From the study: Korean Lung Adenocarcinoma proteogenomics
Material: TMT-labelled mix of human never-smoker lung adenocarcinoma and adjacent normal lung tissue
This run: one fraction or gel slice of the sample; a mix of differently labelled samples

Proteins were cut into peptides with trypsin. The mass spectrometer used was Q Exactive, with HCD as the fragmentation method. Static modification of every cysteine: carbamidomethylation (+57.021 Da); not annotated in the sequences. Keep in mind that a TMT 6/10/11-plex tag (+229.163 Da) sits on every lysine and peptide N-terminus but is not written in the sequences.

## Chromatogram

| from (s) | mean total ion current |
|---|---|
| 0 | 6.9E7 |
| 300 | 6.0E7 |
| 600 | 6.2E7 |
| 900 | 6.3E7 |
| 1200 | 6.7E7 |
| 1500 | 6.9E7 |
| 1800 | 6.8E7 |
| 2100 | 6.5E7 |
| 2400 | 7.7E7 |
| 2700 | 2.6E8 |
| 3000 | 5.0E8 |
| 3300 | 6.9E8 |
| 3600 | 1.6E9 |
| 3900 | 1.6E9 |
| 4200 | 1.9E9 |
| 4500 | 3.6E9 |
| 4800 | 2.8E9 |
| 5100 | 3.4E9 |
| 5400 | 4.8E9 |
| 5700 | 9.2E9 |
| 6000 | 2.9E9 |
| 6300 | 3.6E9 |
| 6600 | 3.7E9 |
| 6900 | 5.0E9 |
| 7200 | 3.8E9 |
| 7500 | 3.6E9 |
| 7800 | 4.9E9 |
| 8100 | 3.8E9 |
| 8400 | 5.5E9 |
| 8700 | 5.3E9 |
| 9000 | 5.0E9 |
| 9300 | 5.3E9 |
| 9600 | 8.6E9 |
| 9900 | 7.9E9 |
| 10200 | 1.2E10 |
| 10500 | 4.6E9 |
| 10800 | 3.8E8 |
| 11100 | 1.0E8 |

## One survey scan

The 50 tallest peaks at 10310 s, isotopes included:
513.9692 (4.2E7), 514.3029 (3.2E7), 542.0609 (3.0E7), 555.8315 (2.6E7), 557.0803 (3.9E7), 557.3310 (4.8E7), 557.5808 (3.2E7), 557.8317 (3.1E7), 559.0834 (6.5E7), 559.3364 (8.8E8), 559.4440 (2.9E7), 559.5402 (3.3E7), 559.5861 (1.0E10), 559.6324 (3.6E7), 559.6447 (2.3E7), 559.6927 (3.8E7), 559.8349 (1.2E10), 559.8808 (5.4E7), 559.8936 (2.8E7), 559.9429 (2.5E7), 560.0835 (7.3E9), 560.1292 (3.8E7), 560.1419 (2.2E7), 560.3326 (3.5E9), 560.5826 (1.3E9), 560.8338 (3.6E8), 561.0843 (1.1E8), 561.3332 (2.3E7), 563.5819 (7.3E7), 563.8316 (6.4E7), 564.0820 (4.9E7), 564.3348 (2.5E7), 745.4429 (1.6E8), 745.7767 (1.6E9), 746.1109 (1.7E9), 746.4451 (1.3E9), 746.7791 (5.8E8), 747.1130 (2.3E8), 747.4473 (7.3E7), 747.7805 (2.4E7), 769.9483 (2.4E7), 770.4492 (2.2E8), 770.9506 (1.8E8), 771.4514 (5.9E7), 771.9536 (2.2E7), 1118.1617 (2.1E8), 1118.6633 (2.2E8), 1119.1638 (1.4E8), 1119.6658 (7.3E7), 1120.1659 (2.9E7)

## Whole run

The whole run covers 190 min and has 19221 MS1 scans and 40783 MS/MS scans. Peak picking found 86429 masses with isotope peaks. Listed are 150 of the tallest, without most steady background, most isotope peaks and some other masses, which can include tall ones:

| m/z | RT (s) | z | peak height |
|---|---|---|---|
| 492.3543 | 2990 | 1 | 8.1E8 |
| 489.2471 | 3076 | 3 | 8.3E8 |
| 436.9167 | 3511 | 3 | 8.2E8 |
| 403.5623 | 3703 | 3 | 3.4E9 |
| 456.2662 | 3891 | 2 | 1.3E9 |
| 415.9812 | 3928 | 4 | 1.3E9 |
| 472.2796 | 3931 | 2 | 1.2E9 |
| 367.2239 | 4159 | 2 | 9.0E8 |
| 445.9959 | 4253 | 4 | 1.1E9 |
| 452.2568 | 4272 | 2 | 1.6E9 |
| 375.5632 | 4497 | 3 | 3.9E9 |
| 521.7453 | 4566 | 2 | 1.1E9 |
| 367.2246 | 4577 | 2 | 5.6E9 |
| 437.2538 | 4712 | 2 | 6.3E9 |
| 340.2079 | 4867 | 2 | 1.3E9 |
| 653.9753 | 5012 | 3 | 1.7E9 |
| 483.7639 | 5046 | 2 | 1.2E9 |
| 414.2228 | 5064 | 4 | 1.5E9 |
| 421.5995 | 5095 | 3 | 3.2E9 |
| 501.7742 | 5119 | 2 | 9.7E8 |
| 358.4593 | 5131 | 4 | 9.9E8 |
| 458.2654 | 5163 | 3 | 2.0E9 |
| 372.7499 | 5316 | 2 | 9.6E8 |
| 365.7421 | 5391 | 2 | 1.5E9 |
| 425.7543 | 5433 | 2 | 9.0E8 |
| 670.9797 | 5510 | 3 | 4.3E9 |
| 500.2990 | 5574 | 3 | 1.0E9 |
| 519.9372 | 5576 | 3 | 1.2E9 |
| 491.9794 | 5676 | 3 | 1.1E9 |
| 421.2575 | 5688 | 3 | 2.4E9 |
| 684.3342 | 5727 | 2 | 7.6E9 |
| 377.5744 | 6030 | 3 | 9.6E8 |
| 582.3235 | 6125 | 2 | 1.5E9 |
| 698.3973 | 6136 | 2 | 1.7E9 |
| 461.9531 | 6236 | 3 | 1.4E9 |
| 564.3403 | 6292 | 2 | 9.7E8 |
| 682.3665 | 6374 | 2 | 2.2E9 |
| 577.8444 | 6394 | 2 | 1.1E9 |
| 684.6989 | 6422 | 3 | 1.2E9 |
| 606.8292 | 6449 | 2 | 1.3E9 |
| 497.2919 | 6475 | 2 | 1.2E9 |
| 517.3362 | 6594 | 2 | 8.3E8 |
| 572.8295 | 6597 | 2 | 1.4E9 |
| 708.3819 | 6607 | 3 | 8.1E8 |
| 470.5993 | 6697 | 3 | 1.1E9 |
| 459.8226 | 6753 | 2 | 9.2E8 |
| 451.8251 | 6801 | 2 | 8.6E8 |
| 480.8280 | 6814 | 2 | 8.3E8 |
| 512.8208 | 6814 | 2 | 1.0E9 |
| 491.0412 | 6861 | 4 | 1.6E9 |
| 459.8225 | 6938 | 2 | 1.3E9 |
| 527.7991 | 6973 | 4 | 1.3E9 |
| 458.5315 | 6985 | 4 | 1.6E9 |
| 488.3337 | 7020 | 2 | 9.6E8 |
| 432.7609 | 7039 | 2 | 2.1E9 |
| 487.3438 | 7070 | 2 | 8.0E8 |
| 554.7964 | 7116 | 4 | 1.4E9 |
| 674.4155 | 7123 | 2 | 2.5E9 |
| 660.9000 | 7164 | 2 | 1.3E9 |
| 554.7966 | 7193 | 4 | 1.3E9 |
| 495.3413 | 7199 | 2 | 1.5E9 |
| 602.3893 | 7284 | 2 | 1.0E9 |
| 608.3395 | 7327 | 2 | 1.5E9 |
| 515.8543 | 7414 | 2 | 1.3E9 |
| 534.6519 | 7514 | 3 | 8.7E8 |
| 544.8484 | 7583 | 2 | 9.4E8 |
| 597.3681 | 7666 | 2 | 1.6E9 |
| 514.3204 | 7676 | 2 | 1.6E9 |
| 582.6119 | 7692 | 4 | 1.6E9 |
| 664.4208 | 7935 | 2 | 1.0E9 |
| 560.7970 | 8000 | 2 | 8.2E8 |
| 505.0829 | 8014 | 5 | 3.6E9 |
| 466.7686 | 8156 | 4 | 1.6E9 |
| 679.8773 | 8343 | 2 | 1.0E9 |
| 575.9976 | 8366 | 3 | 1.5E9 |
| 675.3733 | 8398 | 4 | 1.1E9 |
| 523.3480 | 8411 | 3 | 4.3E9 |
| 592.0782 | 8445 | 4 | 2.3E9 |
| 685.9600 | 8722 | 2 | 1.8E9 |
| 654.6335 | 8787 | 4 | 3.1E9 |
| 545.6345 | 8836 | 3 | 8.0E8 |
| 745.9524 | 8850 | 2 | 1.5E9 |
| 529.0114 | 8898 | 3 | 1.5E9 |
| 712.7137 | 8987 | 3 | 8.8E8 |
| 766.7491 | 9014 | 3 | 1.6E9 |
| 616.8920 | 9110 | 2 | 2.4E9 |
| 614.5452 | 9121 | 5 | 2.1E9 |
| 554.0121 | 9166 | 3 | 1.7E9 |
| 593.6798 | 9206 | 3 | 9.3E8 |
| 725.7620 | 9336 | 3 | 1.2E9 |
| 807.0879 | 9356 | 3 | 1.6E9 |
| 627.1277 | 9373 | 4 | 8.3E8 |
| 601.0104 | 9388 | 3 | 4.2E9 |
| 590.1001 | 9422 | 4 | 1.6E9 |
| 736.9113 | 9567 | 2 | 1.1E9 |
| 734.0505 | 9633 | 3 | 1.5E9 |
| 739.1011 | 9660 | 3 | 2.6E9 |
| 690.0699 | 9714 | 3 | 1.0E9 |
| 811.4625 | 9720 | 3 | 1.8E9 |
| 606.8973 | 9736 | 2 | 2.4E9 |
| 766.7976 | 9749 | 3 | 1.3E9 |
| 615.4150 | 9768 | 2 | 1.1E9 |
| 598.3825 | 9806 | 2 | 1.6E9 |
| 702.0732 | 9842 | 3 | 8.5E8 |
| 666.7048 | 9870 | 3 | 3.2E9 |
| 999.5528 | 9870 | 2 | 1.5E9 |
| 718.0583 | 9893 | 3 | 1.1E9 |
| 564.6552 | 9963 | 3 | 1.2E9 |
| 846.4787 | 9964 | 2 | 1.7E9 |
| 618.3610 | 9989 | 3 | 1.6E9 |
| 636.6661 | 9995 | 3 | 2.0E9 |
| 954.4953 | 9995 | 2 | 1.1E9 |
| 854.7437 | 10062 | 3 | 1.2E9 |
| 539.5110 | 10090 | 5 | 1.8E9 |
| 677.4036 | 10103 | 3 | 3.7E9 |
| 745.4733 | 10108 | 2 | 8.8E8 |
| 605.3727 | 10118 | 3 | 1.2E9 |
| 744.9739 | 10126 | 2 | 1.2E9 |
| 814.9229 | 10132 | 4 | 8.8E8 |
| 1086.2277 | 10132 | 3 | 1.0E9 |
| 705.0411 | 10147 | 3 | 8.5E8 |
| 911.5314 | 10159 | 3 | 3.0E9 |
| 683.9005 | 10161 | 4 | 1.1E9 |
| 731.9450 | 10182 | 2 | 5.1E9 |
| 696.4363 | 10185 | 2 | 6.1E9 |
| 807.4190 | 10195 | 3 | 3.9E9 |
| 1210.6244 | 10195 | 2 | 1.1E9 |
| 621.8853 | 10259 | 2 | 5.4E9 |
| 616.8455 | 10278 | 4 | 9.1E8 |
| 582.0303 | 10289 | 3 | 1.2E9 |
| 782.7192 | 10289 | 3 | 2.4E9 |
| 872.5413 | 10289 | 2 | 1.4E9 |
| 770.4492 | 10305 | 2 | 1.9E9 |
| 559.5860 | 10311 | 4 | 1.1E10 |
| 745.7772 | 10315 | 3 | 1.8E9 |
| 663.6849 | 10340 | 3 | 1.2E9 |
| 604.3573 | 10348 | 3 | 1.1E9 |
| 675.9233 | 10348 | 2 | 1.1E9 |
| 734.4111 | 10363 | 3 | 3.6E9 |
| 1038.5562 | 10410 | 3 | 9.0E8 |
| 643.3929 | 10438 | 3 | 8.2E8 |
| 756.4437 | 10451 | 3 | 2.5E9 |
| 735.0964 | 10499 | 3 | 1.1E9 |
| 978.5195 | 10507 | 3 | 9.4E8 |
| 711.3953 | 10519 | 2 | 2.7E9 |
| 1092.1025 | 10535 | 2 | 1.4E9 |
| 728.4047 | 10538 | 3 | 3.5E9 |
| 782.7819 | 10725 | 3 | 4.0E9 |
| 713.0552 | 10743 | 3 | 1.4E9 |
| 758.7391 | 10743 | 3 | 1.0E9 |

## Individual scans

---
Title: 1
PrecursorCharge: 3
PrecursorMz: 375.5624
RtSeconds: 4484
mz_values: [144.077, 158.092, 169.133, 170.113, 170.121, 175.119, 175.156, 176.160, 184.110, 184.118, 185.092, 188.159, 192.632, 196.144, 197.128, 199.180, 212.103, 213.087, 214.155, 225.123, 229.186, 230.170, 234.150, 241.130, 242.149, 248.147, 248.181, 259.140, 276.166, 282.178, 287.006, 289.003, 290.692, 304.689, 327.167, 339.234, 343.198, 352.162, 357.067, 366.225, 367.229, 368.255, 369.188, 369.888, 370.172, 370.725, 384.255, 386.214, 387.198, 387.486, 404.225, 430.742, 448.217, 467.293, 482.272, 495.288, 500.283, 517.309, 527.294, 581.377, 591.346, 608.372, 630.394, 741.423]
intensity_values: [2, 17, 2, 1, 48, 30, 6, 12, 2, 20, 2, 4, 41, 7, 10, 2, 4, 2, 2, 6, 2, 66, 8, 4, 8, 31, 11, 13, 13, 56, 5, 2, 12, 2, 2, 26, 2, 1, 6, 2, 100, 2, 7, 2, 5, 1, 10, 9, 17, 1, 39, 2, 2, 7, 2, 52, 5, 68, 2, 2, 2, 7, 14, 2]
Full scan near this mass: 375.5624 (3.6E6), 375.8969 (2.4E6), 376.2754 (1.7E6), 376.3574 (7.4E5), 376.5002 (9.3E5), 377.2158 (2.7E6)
First choice: HQILQTR
Confidence: 0.99
Annotated peaks:
* 158.092 = y1-NH3
* 175.119 = y1
* 184.118 = b1^2
* 214.155 = QI-CO internal
* 230.170 = intact tag
* 242.149 = QI internal
* 248.147 = b2^2
* 259.140 = y2-NH3
* 276.166 = y2
* 304.689 = b3^2
* 339.234 = a1
* 343.198 = LQT internal
* 367.229 = b1
* 369.888 = parent-NH3^3
* 370.725 = y6-H2O^2
* 386.214 = y3-H2O
* 387.198 = y3-NH3
* 404.225 = y3
* 467.293 = a2
* 495.288 = b2
* 500.283 = y4-NH3
* 517.309 = y4
* 591.346 = b3-NH3
* 608.372 = b3
* 630.394 = y5
* 741.423 = y6-NH3

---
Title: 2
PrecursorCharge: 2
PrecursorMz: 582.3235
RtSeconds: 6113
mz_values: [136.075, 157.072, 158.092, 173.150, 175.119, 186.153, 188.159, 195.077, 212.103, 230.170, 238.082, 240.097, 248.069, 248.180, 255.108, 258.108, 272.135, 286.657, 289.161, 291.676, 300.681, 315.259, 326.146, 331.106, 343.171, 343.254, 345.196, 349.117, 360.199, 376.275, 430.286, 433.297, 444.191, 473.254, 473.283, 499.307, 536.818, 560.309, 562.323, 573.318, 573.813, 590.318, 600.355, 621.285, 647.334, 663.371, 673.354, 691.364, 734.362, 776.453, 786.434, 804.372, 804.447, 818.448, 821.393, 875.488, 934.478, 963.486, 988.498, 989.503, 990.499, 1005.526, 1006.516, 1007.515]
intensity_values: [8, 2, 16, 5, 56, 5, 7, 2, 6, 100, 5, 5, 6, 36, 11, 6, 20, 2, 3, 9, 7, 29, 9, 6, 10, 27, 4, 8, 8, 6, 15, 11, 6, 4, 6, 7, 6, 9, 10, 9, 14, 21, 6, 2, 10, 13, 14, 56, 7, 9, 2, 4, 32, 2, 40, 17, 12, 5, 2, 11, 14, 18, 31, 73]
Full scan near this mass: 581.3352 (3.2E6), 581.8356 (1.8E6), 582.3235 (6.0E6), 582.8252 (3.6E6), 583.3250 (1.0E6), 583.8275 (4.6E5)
First choice: ISCTIANR
Confidence: 0.99
Annotated peaks:
* 158.092 = y1-NH3
* 175.119 = y1
* 230.170 = intact tag
* 248.069 = SC internal
* 272.135 = y2-NH3
* 289.161 = y2
* 315.259 = a1
* 331.106 = SCT-H2O internal
* 343.171 = y3-NH3
* 343.254 = b1
* 349.117 = SCT internal
* 360.199 = y3
* 430.286 = b2
* 473.283 = y4
* 562.323 = a3
* 573.318 = parent-H2O^2
* 573.813 = parent-NH3^2
* 590.318 = b3
* 663.371 = a4
* 673.354 = b4-H2O
* 691.364 = b4
* 734.362 = y6
* 776.453 = a5
* 786.434 = b5-H2O
* 804.372 = y7-NH3
* 804.447 = b5
* 821.393 = y7
* 875.488 = b6

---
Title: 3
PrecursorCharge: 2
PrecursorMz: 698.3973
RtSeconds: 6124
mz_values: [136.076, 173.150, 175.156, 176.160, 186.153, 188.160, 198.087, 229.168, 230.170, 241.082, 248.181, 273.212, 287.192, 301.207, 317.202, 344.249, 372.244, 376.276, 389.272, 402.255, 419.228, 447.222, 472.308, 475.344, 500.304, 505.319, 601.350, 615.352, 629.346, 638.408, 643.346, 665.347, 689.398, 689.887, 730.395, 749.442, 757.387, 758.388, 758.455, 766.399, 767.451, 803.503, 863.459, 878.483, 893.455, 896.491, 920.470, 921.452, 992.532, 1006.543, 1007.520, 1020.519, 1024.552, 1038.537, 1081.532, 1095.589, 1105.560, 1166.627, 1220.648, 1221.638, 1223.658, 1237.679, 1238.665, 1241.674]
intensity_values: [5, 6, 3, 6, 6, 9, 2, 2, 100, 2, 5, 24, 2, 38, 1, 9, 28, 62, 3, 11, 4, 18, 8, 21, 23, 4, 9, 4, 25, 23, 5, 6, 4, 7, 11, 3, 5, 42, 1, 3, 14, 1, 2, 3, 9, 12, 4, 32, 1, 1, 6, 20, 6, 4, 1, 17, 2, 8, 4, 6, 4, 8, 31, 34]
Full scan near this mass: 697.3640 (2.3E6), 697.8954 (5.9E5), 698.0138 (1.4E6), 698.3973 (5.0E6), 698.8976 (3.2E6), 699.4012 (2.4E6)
First choice: AAQEEYVK
Confidence: 0.99
Annotated peaks:
* 136.076 = imm Y
* 230.170 = intact tag
* 273.212 = a1
* 301.207 = b1
* 344.249 = a2
* 372.244 = b2
* 376.276 = y1
* 472.308 = a3
* 475.344 = y2
* 500.304 = b3
* 601.350 = a4
* 629.346 = b4
* 638.408 = y3
* 689.398 = parent-H2O^2
* 689.887 = parent-NH3^2
* 730.395 = a5
* 749.442 = y4-H2O
* 758.388 = b5
* 767.451 = y4
* 878.483 = y5-H2O
* 893.455 = a6
* 896.491 = y5
* 921.452 = b6
* 992.532 = a7
* 1006.543 = y6-H2O
* 1007.520 = y6-NH3
* 1020.519 = b7
* 1024.552 = y6
* 1095.589 = y7

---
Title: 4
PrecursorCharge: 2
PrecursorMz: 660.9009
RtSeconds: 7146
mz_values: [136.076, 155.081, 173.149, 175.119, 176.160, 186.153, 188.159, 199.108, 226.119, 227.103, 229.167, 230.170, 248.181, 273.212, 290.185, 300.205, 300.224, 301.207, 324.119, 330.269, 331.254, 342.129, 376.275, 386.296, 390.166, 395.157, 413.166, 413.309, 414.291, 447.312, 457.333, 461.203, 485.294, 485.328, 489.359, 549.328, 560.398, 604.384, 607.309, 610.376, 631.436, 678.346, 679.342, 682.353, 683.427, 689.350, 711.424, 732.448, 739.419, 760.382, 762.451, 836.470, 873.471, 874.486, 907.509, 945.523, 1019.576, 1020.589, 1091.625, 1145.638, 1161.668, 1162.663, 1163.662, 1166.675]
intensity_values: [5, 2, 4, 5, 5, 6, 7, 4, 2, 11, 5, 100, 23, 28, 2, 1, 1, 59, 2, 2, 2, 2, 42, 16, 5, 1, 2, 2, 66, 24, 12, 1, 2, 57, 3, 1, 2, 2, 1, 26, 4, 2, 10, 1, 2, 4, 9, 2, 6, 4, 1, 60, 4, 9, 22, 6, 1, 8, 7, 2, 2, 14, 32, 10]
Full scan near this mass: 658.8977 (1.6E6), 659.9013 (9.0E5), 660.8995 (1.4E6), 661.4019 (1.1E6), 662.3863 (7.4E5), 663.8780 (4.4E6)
First choice: ALAPEYAK
Confidence: 0.99
Annotated peaks:
* 136.076 = imm Y
* 199.108 = PE-CO internal
* 227.103 = PE internal
* 230.170 = intact tag
* 273.212 = a1
* 301.207 = b1
* 376.275 = y1
* 386.296 = a2
* 390.166 = PEY internal
* 414.291 = b2
* 447.312 = y2
* 457.333 = a3
* 461.203 = APEY internal
* 485.328 = b3
* 610.376 = y3
* 683.427 = a5
* 711.424 = b5
* 739.419 = y4
* 836.470 = y5
* 874.486 = b6
* 907.509 = y6
* 945.523 = b7
* 1020.589 = y7

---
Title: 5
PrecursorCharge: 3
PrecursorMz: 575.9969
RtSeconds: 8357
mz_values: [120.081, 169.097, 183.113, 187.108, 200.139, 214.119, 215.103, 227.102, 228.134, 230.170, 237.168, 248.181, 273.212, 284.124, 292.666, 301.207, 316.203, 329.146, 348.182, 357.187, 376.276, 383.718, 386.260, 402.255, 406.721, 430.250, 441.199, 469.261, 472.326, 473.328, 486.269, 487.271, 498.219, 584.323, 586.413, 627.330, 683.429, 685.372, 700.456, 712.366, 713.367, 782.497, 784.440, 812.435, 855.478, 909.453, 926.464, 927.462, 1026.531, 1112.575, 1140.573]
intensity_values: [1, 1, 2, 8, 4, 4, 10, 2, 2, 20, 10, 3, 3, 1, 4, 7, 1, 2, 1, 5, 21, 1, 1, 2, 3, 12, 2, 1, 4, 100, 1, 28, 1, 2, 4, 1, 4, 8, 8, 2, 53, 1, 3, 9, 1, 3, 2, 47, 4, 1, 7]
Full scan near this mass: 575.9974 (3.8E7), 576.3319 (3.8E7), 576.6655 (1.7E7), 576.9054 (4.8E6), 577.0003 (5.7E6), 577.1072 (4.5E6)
First choice: AEGPEVDVNLPK
Confidence: 0.99
Annotated peaks:
* 187.108 = VD-CO internal
* 200.139 = NL-CO internal
* 214.119 = VN internal
* 215.103 = VD internal
* 227.102 = PE internal
* 228.134 = NL internal
* 230.170 = intact tag
* 237.168 = y2^2
* 273.212 = a1
* 284.124 = EGP internal
* 301.207 = b1
* 329.146 = DVN internal
* 376.276 = y1
* 402.255 = a2
* 430.250 = b2
* 441.199 = PEVD internal
* 469.261 = b3-H2O
* 473.328 = y2
* 487.271 = b3
* 584.323 = b4
* 586.413 = y3
* 683.429 = y4-NH3
* 685.372 = a5
* 700.456 = y4
* 713.367 = b5
* 782.497 = y5-NH3
* 784.440 = a6
* 812.435 = b6
* 909.453 = b7-H2O
* 927.462 = b7
* 1026.531 = b8
* 1112.575 = a9
* 1140.573 = b9

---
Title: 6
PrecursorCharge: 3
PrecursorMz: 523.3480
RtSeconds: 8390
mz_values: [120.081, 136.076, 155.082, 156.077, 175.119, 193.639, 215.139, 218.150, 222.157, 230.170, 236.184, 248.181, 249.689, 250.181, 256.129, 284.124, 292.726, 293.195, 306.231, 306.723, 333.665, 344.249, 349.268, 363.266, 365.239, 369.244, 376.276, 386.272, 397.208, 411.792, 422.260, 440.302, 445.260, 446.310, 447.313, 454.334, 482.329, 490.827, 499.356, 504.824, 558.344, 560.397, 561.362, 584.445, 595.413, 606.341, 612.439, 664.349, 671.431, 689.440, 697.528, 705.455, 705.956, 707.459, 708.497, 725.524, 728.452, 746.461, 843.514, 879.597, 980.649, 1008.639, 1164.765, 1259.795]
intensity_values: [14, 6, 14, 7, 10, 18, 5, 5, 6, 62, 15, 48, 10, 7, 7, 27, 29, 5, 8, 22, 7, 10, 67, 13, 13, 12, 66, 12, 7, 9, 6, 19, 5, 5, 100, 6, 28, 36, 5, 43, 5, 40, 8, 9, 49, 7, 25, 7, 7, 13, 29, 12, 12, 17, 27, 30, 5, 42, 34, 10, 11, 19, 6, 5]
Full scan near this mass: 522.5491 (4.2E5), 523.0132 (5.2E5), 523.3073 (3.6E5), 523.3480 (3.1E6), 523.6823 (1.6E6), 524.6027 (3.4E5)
First choice: RLLLPGELAK
Confidence: 0.99
Annotated peaks:
* 155.082 = PG internal
* 193.639 = b1^2
* 230.170 = intact tag
* 250.181 = b2^2
* 284.124 = PGE internal
* 306.723 = b3^2
* 363.266 = b4^2
* 376.276 = y1
* 386.272 = b1
* 397.208 = LPGE internal
* 411.792 = b5^2
* 422.260 = y6^2
* 440.302 = b6^2
* 447.313 = y2
* 482.329 = b2-NH3
* 499.356 = b2
* 504.824 = b7^2
* 560.397 = y3
* 561.362 = b8^2
* 584.445 = a3
* 595.413 = b3-NH3
* 612.439 = b3
* 671.431 = y4-H2O
* 689.440 = y4
* 697.528 = a4
* 708.497 = b4-NH3
* 725.524 = b4
* 728.452 = y5-H2O
* 746.461 = y5
* 843.514 = y6
* 879.597 = b6
* 980.649 = a7
* 1008.639 = b7
* 1164.765 = y9-H2O

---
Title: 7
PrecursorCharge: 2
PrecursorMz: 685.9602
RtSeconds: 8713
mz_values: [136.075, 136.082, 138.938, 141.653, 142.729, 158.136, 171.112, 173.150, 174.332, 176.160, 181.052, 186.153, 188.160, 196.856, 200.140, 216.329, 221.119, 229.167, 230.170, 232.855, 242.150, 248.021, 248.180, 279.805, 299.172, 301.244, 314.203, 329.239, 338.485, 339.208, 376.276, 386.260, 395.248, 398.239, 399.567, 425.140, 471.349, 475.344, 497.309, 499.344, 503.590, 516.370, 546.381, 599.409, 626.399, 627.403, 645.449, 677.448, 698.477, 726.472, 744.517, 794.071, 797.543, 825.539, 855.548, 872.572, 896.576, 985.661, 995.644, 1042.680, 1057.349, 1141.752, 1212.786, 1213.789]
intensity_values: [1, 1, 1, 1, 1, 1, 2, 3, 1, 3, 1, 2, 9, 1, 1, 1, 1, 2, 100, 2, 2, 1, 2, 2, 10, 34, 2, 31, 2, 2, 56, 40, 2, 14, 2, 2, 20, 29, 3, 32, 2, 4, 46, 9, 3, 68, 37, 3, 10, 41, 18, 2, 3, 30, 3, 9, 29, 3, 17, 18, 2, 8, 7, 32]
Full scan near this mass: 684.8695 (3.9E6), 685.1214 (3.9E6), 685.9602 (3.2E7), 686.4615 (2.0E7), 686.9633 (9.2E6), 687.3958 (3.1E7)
First choice: VGLQVVAVK
Confidence: 0.99
Annotated peaks:
* 171.112 = GL internal
* 230.170 = intact tag
* 242.150 = LQ internal
* 299.172 = GLQ internal
* 301.244 = a1
* 329.239 = b1
* 376.276 = y1
* 386.260 = b2
* 398.239 = GLQV internal
* 471.349 = a3
* 475.344 = y2
* 499.344 = b3
* 546.381 = y3
* 599.409 = a4
* 627.403 = b4
* 645.449 = y4
* 677.448 = parent-NH3^2
* 698.477 = a5
* 726.472 = b5
* 744.517 = y5
* 797.543 = a6
* 825.539 = b6
* 855.548 = y6-NH3
* 872.572 = y6
* 896.576 = b7
* 985.661 = y7
* 995.644 = b8
* 1042.680 = y8

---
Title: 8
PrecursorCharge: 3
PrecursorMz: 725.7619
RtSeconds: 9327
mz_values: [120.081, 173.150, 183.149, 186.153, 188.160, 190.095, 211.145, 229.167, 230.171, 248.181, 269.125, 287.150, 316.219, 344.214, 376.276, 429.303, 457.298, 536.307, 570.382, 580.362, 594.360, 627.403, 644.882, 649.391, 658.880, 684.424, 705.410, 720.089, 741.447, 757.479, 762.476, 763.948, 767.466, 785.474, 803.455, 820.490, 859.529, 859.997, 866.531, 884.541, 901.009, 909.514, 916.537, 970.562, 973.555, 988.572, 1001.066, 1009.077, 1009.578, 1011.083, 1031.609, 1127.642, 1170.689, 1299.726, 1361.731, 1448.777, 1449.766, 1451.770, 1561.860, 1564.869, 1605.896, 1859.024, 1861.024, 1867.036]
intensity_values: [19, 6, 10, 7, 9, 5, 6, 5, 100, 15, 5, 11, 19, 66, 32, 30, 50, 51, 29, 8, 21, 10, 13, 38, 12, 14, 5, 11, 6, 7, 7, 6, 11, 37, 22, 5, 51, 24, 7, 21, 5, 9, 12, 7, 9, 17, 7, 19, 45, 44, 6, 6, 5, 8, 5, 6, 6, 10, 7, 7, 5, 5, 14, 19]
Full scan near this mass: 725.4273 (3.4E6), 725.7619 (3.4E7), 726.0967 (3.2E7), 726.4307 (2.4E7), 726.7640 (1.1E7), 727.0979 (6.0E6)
First choice: NILGGTVFREPIICK
Confidence: 0.99
Annotated peaks:
* 120.081 = imm F
* 183.149 = PI-CO internal
* 211.145 = PI internal
* 230.171 = intact tag
* 316.219 = a1
* 344.214 = b1
* 376.276 = y1
* 429.303 = a2
* 457.298 = b2
* 536.307 = y2
* 570.382 = b3
* 594.360 = b9^2
* 627.403 = b4
* 649.391 = y3
* 658.880 = b10^2
* 684.424 = b5
* 720.089 = parent-NH3^3
* 757.479 = a6
* 762.476 = y4
* 763.948 = b12^2
* 767.466 = b6-H2O
* 785.474 = b6
* 803.455 = y12^2
* 820.490 = b13^2
* 859.529 = y5
* 859.997 = y13^2
* 866.531 = b7-H2O
* 884.541 = b7
* 916.537 = y14^2
* 970.562 = y6-H2O
* 988.572 = y6
* 1031.609 = b8
* 1127.642 = y7-NH3
* 1170.689 = b9-NH3
* 1299.726 = b10-NH3
* 1605.896 = y12

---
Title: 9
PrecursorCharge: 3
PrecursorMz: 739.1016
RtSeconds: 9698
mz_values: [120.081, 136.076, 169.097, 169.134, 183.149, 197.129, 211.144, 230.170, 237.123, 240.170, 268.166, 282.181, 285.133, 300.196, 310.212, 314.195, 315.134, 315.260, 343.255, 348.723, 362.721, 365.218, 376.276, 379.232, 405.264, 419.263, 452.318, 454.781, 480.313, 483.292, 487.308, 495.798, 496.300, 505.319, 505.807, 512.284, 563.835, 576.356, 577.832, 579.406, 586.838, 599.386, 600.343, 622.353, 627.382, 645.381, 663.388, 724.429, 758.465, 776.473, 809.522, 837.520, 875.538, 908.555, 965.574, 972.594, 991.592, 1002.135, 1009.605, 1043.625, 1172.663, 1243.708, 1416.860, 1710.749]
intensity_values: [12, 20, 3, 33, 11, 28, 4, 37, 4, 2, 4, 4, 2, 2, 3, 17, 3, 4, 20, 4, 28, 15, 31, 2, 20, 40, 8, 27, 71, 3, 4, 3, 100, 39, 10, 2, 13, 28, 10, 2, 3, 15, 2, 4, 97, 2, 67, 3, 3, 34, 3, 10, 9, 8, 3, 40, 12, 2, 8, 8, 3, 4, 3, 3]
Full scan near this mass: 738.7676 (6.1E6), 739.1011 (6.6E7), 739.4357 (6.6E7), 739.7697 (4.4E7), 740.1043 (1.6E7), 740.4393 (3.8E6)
First choice: IHFPLATYAPVISAEK
Confidence: 0.99
Annotated peaks:
* 120.081 = imm F
* 136.076 = imm Y
* 169.097 = AP internal
* 169.134 = PV-CO internal
* 183.149 = PL-CO internal
* 197.129 = PV internal
* 211.144 = PL internal
* 230.170 = intact tag
* 268.166 = APV internal
* 282.181 = PLA internal
* 285.133 = HF internal
* 310.212 = PVI internal
* 314.195 = b3^2
* 315.260 = a1
* 343.255 = b1
* 362.721 = b4^2
* 376.276 = y1
* 419.263 = b5^2
* 452.318 = a2
* 454.781 = b6^2
* 480.313 = b2
* 487.308 = y2-H2O
* 496.300 = b7-H2O^2
* 505.319 = y2
* 576.356 = y3
* 577.832 = b8-H2O^2
* 586.838 = b8^2
* 599.386 = a3
* 622.353 = b9^2
* 627.382 = b3
* 645.381 = y4-H2O
* 663.388 = y4
* 724.429 = b4
* 758.465 = y5-H2O
* 776.473 = y5
* 809.522 = a5
* 837.520 = b5
* 875.538 = y6
* 908.555 = b6
* 972.594 = y7
* 991.592 = b7-H2O
* 1009.605 = b7
* 1043.625 = y8
* 1172.663 = b8
* 1243.708 = b9

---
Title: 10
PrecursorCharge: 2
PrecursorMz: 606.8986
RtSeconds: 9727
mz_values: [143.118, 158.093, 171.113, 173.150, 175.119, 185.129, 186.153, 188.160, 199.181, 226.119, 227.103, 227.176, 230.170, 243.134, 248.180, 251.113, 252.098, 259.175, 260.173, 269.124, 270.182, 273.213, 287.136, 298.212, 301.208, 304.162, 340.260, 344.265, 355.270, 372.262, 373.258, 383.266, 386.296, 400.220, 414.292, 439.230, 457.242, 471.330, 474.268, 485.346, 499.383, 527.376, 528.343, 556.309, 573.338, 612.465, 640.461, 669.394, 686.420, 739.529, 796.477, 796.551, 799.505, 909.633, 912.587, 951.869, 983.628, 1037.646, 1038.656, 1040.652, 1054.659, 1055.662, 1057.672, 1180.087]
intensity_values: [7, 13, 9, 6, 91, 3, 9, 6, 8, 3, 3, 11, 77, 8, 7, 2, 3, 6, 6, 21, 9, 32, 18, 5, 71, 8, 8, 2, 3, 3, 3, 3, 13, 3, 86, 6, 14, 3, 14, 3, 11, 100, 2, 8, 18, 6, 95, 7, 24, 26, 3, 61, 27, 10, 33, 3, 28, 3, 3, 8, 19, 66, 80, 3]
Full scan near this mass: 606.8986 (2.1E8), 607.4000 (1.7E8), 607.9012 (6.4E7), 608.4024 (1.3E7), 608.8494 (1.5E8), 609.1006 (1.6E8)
First choice: ALILVGLER
Confidence: 0.99
Annotated peaks:
* 143.118 = GL-CO internal
* 158.093 = y1-NH3
* 171.113 = GL internal
* 175.119 = y1
* 199.181 = LI-CO internal
* 227.176 = LI internal
* 230.170 = intact tag
* 243.134 = LE internal
* 270.182 = LVG internal
* 273.213 = a1
* 287.136 = y2-NH3
* 301.208 = b1
* 304.162 = y2
* 340.260 = LIL internal
* 383.266 = ILVG internal
* 386.296 = a2
* 400.220 = y3-NH3
* 414.292 = b2
* 457.242 = y4-NH3
* 474.268 = y4
* 499.383 = a3
* 527.376 = b3
* 556.309 = y5-NH3
* 573.338 = y5
* 612.465 = a4
* 640.461 = b4
* 669.394 = y6-NH3
* 686.420 = y6
* 739.529 = b5
* 796.551 = b6
* 799.505 = y7
* 909.633 = b7
* 912.587 = y8

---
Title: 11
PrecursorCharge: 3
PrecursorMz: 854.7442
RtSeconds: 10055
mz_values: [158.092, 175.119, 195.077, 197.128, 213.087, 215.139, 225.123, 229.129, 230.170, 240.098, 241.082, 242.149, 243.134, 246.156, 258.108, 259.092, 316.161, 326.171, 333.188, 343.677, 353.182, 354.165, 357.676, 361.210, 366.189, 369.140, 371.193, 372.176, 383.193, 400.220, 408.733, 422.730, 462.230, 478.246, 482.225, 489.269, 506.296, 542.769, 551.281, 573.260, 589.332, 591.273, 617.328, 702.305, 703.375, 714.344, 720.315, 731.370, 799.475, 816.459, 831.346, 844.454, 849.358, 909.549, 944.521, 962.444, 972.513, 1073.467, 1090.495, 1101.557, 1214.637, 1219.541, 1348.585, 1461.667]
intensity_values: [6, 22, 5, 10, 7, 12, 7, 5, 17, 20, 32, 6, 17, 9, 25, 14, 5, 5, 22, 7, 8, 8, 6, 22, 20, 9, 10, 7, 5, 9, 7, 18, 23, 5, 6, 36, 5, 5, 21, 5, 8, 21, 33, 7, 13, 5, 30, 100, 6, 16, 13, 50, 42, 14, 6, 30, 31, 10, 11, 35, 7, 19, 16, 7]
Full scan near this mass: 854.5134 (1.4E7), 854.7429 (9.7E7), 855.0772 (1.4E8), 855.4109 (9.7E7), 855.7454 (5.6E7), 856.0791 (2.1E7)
First choice: MQQNIQELEEQLEEEESAR
Confidence: 0.99
Annotated peaks:
* 158.092 = y1-NH3
* 175.119 = y1
* 215.139 = EL-CO internal
* 225.123 = EL-H2O internal
* 229.129 = y2-NH3
* 230.170 = intact tag
* 240.098 = QE-H2O internal
* 241.082 = EE-H2O internal
* 242.149 = IQ internal
* 243.134 = EL internal
* 246.156 = y2
* 258.108 = QE internal
* 259.092 = EE internal
* 316.161 = y3-NH3
* 333.188 = y3
* 353.182 = IQE-H2O internal
* 354.165 = ELE-H2O internal
* 361.210 = b1
* 371.193 = IQE internal
* 372.176 = ELE internal
* 462.230 = y4
* 489.269 = b2
* 573.260 = y5-H2O
* 589.332 = a3
* 591.273 = y5
* 617.328 = b3
* 702.305 = y6-H2O
* 703.375 = a4
* 714.344 = b4-NH3
* 720.315 = y6
* 731.370 = b4
* 816.459 = a5
* 831.346 = y7-H2O
* 844.454 = b5
* 849.358 = y7
* 944.521 = a6
* 962.444 = y8
* 972.513 = b6
* 1073.467 = y9-NH3
* 1090.495 = y9
* 1101.557 = b7
* 1214.637 = b8
* 1219.541 = y10
* 1348.585 = y11
* 1461.667 = y12

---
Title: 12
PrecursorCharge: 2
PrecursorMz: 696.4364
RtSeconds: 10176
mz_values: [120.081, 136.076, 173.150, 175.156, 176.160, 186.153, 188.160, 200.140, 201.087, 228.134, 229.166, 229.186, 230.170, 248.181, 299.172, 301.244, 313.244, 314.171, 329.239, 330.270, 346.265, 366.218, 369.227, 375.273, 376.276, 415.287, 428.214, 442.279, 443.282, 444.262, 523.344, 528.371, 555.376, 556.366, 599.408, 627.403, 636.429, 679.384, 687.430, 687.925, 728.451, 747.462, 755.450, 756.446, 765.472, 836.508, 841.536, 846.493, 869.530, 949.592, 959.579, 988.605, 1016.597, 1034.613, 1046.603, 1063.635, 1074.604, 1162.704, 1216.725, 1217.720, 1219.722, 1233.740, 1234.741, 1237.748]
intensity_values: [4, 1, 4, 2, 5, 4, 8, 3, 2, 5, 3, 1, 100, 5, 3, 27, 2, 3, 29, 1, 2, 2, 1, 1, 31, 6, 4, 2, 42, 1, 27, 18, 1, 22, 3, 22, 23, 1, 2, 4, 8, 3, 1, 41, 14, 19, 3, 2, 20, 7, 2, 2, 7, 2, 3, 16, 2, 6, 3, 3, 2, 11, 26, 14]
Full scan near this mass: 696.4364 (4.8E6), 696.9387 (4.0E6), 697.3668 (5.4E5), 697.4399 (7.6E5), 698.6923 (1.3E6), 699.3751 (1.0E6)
First choice: VNLAELFK
Confidence: 0.99
Annotated peaks:
* 120.081 = imm F
* 200.140 = NL-CO internal
* 201.087 = AE internal
* 228.134 = NL internal
* 230.170 = intact tag
* 299.172 = NLA internal
* 301.244 = a1
* 314.171 = LAE internal
* 329.239 = b1
* 376.276 = y1
* 415.287 = a2
* 428.214 = NLAE internal
* 443.282 = b2
* 523.344 = y2
* 528.371 = a3
* 556.366 = b3
* 599.408 = a4
* 627.403 = b4
* 636.429 = y3
* 687.430 = parent-H2O^2
* 687.925 = parent-NH3^2
* 728.451 = a5
* 747.462 = y4-H2O
* 756.446 = b5
* 765.472 = y4
* 836.508 = y5
* 841.536 = a6
* 869.530 = b6
* 949.592 = y6
* 988.605 = a7
* 1016.597 = b7
* 1046.603 = y7-NH3
* 1063.635 = y7

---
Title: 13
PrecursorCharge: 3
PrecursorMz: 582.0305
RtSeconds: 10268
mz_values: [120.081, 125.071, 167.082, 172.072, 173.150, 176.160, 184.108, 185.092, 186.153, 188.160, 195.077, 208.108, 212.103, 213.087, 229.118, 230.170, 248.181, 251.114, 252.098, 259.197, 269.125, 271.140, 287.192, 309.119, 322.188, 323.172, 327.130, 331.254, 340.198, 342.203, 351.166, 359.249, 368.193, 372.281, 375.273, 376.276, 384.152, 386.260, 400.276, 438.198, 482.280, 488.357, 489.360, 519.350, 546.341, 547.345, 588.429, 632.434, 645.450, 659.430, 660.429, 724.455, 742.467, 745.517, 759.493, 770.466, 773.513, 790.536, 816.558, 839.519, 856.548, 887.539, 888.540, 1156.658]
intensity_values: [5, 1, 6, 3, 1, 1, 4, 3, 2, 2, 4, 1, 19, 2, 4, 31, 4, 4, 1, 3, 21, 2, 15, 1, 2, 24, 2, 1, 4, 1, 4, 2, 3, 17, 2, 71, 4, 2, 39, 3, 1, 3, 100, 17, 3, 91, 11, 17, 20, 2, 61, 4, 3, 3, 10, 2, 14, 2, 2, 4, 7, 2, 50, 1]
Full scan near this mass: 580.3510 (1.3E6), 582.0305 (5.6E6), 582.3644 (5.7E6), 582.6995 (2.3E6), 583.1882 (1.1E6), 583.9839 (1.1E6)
First choice: GLFIIDPNGVIK
Confidence: 0.99
Annotated peaks:
* 120.081 = imm F
* 172.072 = NG internal
* 184.108 = PN-CO internal
* 185.092 = DP-CO internal
* 212.103 = PN internal
* 213.087 = DP internal
* 229.118 = ID internal
* 230.170 = intact tag
* 259.197 = a1
* 269.125 = PNG internal
* 271.140 = NGV internal
* 287.192 = b1
* 327.130 = DPN internal
* 342.203 = IID internal
* 359.249 = y1-NH3
* 368.193 = PNGV internal
* 372.281 = a2
* 376.276 = y1
* 384.152 = DPNG internal
* 400.276 = b2
* 489.360 = y2
* 519.350 = a3
* 547.345 = b3
* 588.429 = y3
* 632.434 = a4
* 645.450 = y4
* 660.429 = b4
* 742.467 = y5-NH3
* 745.517 = a5
* 759.493 = y5
* 773.513 = b5
* 839.519 = y6-NH3
* 856.548 = y6
* 888.540 = b6
* 1156.658 = b9

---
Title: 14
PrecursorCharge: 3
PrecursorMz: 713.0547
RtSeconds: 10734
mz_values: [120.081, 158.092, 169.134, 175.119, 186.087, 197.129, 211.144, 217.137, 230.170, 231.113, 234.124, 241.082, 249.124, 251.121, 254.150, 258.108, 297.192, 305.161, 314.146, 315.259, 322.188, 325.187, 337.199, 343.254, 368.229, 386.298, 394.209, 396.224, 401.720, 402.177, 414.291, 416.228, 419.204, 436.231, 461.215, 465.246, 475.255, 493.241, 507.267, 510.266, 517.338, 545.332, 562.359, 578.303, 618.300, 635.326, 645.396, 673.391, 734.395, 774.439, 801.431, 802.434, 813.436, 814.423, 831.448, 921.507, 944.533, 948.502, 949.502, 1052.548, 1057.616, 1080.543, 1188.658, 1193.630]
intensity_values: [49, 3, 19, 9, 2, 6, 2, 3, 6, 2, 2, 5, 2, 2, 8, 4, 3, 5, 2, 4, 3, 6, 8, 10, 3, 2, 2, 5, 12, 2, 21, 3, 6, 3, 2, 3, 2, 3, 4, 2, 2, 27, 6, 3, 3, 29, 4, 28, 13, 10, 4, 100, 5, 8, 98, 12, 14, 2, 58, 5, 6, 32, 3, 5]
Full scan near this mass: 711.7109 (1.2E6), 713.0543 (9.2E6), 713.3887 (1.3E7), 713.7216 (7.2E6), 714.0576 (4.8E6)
First choice: LAMQEFMILPVGAANFR
Confidence: 0.99
Annotated peaks:
* 120.081 = imm F
* 158.092 = y1-NH3
* 169.134 = PV-CO internal
* 175.119 = y1
* 186.087 = AN internal
* 197.129 = PV internal
* 211.144 = LP internal
* 230.170 = intact tag
* 254.150 = PVG internal
* 258.108 = QE internal
* 305.161 = y2-NH3
* 314.146 = GAAN internal
* 315.259 = a1
* 322.188 = y2
* 325.187 = PVGA internal
* 343.254 = b1
* 386.298 = a2
* 396.224 = PVGAA internal
* 414.291 = b2
* 416.228 = y8^2
* 419.204 = y3-NH3
* 436.231 = y3
* 507.267 = y4
* 510.266 = PVGAAN internal
* 517.338 = a3
* 545.332 = b3
* 578.303 = y5
* 618.300 = y6-NH3
* 635.326 = y6
* 645.396 = a4
* 673.391 = b4
* 734.395 = y7
* 774.439 = a5
* 802.434 = b5
* 814.423 = y8-NH3
* 831.448 = y8
* 921.507 = a6
* 944.533 = y9
* 949.502 = b6
* 1052.548 = a7
* 1057.616 = y10
* 1080.543 = b7
* 1188.658 = y11
* 1193.630 = b8

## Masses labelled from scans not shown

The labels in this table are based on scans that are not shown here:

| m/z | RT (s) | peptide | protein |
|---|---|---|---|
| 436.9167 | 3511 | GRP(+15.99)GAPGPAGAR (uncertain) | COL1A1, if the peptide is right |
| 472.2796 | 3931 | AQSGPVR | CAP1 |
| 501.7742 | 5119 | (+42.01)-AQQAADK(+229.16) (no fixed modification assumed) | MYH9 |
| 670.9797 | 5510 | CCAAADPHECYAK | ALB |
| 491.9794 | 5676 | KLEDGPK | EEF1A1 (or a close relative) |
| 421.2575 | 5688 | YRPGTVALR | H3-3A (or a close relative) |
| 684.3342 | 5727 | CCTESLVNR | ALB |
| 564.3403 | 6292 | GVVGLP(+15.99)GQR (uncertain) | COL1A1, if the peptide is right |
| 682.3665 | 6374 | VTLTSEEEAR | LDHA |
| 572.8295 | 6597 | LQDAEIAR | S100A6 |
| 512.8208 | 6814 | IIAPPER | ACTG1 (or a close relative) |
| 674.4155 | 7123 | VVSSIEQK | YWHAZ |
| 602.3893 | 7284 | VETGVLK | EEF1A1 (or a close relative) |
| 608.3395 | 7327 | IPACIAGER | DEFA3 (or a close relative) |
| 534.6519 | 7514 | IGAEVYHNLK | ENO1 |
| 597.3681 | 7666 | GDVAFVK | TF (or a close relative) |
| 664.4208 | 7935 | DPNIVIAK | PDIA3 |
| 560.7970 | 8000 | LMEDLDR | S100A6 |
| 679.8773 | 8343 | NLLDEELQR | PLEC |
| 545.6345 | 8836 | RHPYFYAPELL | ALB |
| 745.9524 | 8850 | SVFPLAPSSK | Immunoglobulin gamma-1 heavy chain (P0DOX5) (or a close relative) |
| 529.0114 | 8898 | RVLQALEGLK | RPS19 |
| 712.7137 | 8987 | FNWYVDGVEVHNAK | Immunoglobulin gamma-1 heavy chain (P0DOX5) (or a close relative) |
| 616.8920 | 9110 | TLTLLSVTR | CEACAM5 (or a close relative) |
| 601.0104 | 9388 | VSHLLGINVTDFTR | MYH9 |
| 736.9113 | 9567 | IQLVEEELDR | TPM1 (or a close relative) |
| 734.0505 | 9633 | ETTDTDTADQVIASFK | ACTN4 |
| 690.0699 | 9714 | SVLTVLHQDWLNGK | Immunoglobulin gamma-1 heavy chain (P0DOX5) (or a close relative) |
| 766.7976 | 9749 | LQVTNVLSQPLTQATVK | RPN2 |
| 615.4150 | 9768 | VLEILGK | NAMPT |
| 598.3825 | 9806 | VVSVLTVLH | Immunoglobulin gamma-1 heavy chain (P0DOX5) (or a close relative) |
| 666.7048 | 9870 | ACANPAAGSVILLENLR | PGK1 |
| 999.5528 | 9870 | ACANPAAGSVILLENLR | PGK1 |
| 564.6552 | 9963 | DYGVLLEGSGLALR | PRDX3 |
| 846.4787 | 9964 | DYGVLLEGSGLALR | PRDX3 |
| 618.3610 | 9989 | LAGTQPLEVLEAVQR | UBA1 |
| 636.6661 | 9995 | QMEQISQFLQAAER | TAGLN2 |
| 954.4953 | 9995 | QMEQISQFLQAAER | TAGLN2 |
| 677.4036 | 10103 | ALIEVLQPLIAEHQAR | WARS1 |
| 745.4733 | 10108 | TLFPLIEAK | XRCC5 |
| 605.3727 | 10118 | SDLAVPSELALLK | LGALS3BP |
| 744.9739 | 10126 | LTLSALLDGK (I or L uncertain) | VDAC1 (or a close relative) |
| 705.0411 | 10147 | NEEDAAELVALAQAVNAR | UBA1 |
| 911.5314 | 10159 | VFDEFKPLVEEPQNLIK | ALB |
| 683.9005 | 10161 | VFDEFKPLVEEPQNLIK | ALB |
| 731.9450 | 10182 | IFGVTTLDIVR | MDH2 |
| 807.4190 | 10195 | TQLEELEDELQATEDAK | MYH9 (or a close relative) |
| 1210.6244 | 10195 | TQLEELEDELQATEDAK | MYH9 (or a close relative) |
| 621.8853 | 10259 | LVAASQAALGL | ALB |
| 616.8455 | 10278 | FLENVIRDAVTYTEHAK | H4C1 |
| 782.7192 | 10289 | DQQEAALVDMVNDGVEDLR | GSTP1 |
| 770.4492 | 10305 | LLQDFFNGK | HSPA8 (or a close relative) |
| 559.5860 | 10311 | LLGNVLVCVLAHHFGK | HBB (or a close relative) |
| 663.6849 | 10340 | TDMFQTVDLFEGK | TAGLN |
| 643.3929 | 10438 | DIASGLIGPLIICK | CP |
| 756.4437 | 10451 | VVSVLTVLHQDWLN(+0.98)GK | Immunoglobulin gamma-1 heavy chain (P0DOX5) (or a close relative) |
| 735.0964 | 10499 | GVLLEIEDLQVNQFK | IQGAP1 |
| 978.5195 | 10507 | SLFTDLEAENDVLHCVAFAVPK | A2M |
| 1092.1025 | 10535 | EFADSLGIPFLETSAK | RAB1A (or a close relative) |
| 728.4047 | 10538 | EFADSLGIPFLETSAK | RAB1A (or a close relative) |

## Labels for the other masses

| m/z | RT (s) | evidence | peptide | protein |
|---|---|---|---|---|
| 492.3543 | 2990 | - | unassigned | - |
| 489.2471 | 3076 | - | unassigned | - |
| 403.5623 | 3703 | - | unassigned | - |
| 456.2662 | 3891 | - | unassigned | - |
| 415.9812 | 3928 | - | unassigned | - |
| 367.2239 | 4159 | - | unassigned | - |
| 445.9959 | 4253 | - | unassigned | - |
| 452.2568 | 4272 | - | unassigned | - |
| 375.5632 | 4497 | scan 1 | HQILQTR | SFTPA1 (or a close relative) |
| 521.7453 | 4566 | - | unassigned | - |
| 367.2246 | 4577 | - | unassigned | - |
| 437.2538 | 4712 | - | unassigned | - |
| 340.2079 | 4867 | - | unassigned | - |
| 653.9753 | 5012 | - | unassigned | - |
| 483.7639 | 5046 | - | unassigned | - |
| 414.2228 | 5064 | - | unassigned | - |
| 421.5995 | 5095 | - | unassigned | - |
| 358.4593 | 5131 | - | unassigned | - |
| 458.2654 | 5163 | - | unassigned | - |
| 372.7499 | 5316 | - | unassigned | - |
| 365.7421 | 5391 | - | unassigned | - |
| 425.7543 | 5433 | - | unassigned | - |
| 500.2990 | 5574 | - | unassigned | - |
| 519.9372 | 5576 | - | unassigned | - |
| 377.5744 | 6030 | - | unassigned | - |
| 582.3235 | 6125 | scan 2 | ISCTIANR | FN1 |
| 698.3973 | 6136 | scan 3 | AAQEEYVK | ALDOA |
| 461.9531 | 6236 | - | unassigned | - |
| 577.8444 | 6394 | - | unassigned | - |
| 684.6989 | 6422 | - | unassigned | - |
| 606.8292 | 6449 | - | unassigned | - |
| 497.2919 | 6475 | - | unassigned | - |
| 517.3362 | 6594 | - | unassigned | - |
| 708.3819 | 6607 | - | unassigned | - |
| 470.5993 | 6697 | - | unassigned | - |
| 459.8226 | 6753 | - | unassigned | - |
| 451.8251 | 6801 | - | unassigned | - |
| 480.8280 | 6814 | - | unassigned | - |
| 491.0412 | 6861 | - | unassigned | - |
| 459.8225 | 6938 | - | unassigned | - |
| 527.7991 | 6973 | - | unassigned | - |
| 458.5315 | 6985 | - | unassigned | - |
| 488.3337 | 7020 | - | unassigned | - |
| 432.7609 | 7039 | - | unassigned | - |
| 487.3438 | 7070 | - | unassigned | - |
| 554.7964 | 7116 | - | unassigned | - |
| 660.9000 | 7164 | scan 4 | ALAPEYAK | P4HB |
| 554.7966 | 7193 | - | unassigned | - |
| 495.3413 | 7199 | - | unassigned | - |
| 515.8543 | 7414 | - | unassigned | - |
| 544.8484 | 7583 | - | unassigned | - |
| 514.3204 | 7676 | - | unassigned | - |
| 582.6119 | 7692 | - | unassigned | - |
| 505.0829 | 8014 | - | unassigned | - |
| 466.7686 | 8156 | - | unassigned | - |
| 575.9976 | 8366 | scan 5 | AEGPEVDVNLPK | AHNAK |
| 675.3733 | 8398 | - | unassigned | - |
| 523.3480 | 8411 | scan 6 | RLLLPGELAK | H2BC5 (or a close relative) |
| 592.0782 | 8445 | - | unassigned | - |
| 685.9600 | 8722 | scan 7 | VGLQVVAVK | HSPD1 |
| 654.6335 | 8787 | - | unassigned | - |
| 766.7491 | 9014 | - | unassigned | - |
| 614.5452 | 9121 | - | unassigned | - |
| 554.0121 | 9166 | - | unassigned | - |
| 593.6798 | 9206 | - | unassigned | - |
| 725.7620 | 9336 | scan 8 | NILGGTVFREPIICK | IDH2 |
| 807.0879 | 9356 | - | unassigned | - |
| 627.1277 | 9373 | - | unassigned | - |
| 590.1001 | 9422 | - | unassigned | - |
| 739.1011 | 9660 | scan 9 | IHFPLATYAPVISAEK | TUBA1B (or a close relative) |
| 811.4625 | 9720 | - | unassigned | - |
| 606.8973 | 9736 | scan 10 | ALILVGLER | COL6A3 |
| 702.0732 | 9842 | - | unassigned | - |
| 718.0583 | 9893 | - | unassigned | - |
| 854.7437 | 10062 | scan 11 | MQQNIQELEEQLEEEESAR | MYH9 |
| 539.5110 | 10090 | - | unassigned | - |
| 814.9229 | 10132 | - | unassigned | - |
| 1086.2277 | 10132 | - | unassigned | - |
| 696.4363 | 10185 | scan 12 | VNLAELFK | PRDX5 |
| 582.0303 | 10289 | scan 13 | GLFIIDPNGVIK | PRDX3 |
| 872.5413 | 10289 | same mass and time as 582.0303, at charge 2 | GLFIIDPNGVIK | PRDX3 |
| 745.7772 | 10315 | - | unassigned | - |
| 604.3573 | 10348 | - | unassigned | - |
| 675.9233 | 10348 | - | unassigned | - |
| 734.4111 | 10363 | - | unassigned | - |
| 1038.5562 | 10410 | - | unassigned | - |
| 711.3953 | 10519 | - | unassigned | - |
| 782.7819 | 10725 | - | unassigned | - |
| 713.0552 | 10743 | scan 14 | LAMQEFMILPVGAANFR | ENO1 |
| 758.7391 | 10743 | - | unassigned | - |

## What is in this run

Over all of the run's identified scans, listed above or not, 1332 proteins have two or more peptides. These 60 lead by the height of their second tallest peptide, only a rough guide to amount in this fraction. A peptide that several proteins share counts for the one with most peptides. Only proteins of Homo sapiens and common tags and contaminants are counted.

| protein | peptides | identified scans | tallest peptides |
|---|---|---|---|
| Albumin (ALB, P02768) | 62 | 122 | 7.6E9 5.4E9 4.8E9 |
| Myosin-9 (MYH9, P35579) | 38 | 67 | 4.2E9 3.9E9 1.2E9 |
| Immunoglobulin gamma-1 heavy chain (P0DOX5) (or a close relative) | 18 | 33 | 2.5E9 1.6E9 1.5E9 |
| Alpha-actinin-4 (ACTN4, O43707) | 13 | 24 | 3.3E9 1.5E9 3.2E8 |
| 60 kDa heat shock protein, mitochondrial (HSPD1, P10809) | 8 | 14 | 1.8E9 1.5E9 2.6E7 |
| Actin, cytoplasmic 2 (ACTG1, P63261) (or a close relative) | 25 | 78 | 1.4E10 1.2E9 1.0E9 |
| Thioredoxin-dependent peroxide reductase, mitochondrial (PRDX3, P30048) | 3 | 7 | 1.7E9 1.2E9 4.3E6 |
| Elongation factor 1-alpha 1 (EEF1A1, P68104) (or a close relative) | 8 | 22 | 1.1E9 1.0E9 7.6E8 |
| Alpha-enolase (ENO1, P06733) | 14 | 29 | 1.4E9 8.7E8 7.6E8 |
| Ubiquitin-like modifier-activating enzyme 1 (UBA1, P22314) | 8 | 11 | 1.6E9 8.5E8 7.2E6 |
| Collagen alpha-1(I) chain (COL1A1, P02452) | 27 | 50 | 9.7E8 8.2E8 2.6E8 |
| Protein S100-A6 (S100A6, P06703) | 5 | 25 | 1.4E9 8.2E8 9.0E7 |
| Plectin (PLEC, Q15149) | 45 | 63 | 1.0E9 7.9E8 5.5E8 |
| Tubulin alpha-1B chain (TUBA1B, P68363) (or a close relative) | 17 | 23 | 2.6E9 6.4E8 5.9E8 |
| Collagen alpha-3(VI) chain (COL6A3, P12111) | 33 | 44 | 2.4E9 6.2E8 2.6E8 |
| Glutathione S-transferase P (GSTP1, P09211) | 4 | 12 | 2.4E9 6.1E8 5.7E8 |
| Major vault protein (MVP, Q14764) | 8 | 11 | 6.2E8 5.5E8 4.0E7 |
| Fibronectin (FN1, P02751) | 32 | 43 | 1.5E9 5.3E8 7.8E7 |
| Prosaposin (PSAP, P07602) | 8 | 14 | 7.7E8 5.1E8 3.4E8 |
| Adenylyl cyclase-associated protein 1 (CAP1, Q01518) | 8 | 10 | 1.2E9 4.9E8 2.7E7 |
| Vimentin (VIM, P08670) | 36 | 46 | 5.0E8 4.8E8 1.8E8 |
| Small ribosomal subunit protein uS7 (RPS5, P46782) | 3 | 8 | 5.3E8 4.8E8 2.4E8 |
| Serotransferrin (TF, P02787) | 15 | 24 | 1.6E9 4.6E8 1.1E8 |
| Polypyrimidine tract-binding protein 1 (PTBP1, P26599) | 6 | 9 | 6.2E8 4.6E8 2.2E7 |
| Tropomyosin alpha-1 chain (TPM1, P09493) | 7 | 10 | 1.1E9 4.3E8 5.8E7 |
| Alpha-2-macroglobulin (A2M, P01023) | 9 | 13 | 9.4E8 4.1E8 4.0E8 |
| Talin-1 (TLN1, Q9Y490) | 18 | 24 | 6.8E8 3.8E8 1.8E8 |
| Ras GTPase-activating-like protein IQGAP1 (IQGAP1, P46940) | 18 | 28 | 1.1E9 3.5E8 7.6E7 |
| Mucin-5AC (MUC5AC, P98088) | 28 | 36 | 7.3E8 3.3E8 1.6E8 |
| Myosin-11 (MYH11, P35749) | 9 | 12 | 3.9E8 3.3E8 2.7E8 |
| Keratin, type I cytoskeletal 19 (KRT19, P08727) | 16 | 26 | 6.8E8 3.1E8 2.8E8 |
| Nicotinamide phosphoribosyltransferase (NAMPT, P43490) | 6 | 11 | 1.1E9 3.1E8 5.4E7 |
| Serpin H1 (SERPINH1, P50454) | 6 | 8 | 4.9E8 2.9E8 2.4E8 |
| Hemoglobin subunit alpha (HBA1, P69905) | 10 | 17 | 7.9E8 2.8E8 1.2E8 |
| Inorganic pyrophosphatase (PPA1, Q15181) | 5 | 8 | 6.0E8 2.7E8 2.5E8 |
| Ribosome-binding protein 1 (RRBP1, Q9P2E9) | 8 | 12 | 3.7E8 2.6E8 3.2E7 |
| Twinfilin-1 (TWF1, Q12792) | 5 | 6 | 3.5E8 2.5E8 1.7E7 |
| Ribonuclease inhibitor (RNH1, P13489) | 7 | 13 | 3.4E8 2.4E8 2.0E8 |
| Ras-related protein Rab-7a (RAB7A, P51149) | 6 | 8 | 4.3E8 2.4E8 4.5E7 |
| 14-3-3 protein zeta/delta (YWHAZ, P63104) | 6 | 27 | 2.5E9 2.3E8 4.3E7 |
| Moesin (MSN, P26038) | 8 | 12 | 8.5E8 2.3E8 8.2E7 |
| Leukocyte elastase inhibitor (SERPINB1, P30740) | 5 | 6 | 2.9E8 2.1E8 1.7E7 |
| Proteasome subunit alpha type-1 (PSMA1, P25786) | 3 | 6 | 2.7E8 2.0E8 6.1E6 |
| Apolipoprotein E (APOE, P02649) | 4 | 5 | 3.7E8 2.0E8 1.7E7 |
| Fibrinogen gamma chain (FGG, P02679) | 7 | 22 | 5.0E8 1.9E8 8.9E7 |
| Transgelin-2 (TAGLN2, P37802) | 8 | 18 | 2.0E9 1.9E8 3.7E7 |
| Fructose-bisphosphate aldolase A (ALDOA, P04075) | 7 | 14 | 1.7E9 1.9E8 9.5E7 |
| Glyceraldehyde-3-phosphate dehydrogenase (GAPDH, P04406) | 11 | 21 | 4.7E8 1.8E8 8.0E7 |
| Filamin-B (FLNB, O75369) | 14 | 20 | 3.8E8 1.8E8 1.3E8 |
| Immunoglobulin kappa light chain (P0DOX7) (or a close relative) | 9 | 10 | 5.7E8 1.8E8 6.8E7 |
| Tryptophan--tRNA ligase, cytoplasmic (WARS1, P23381) | 6 | 9 | 3.7E9 1.7E8 4.6E6 |
| Tubulin beta chain (TUBB, P07437) | 13 | 23 | 2.2E8 1.6E8 8.0E7 |
| Prelamin-A/C (LMNA, P02545) | 13 | 18 | 3.1E8 1.6E8 1.3E8 |
| Trifunctional enzyme subunit alpha, mitochondrial (HADHA, P40939) | 7 | 8 | 2.6E8 1.6E8 1.1E7 |
| Coatomer subunit gamma-1 (COPG1, Q9Y678) | 4 | 8 | 1.5E8 1.5E8 4.6E7 |
| Deoxynucleoside triphosphate triphosphohydrolase SAMHD1 (SAMHD1, Q9Y3Z3) | 4 | 5 | 2.9E8 1.5E8 2.4E7 |
| Clathrin heavy chain 1 (CLTC, Q00610) | 11 | 14 | 4.2E8 1.4E8 7.4E7 |
| Histone H2B type 1-D (H2BC5, P58876) (or a close relative) | 6 | 12 | 4.3E9 1.4E8 7.3E7 |
| Histone H2AX (H2AX, P16104) | 8 | 10 | 8.0E8 1.4E8 1.4E8 |
| Galectin-3-binding protein (LGALS3BP, Q08380) | 4 | 7 | 1.2E9 1.4E8 1.9E7 |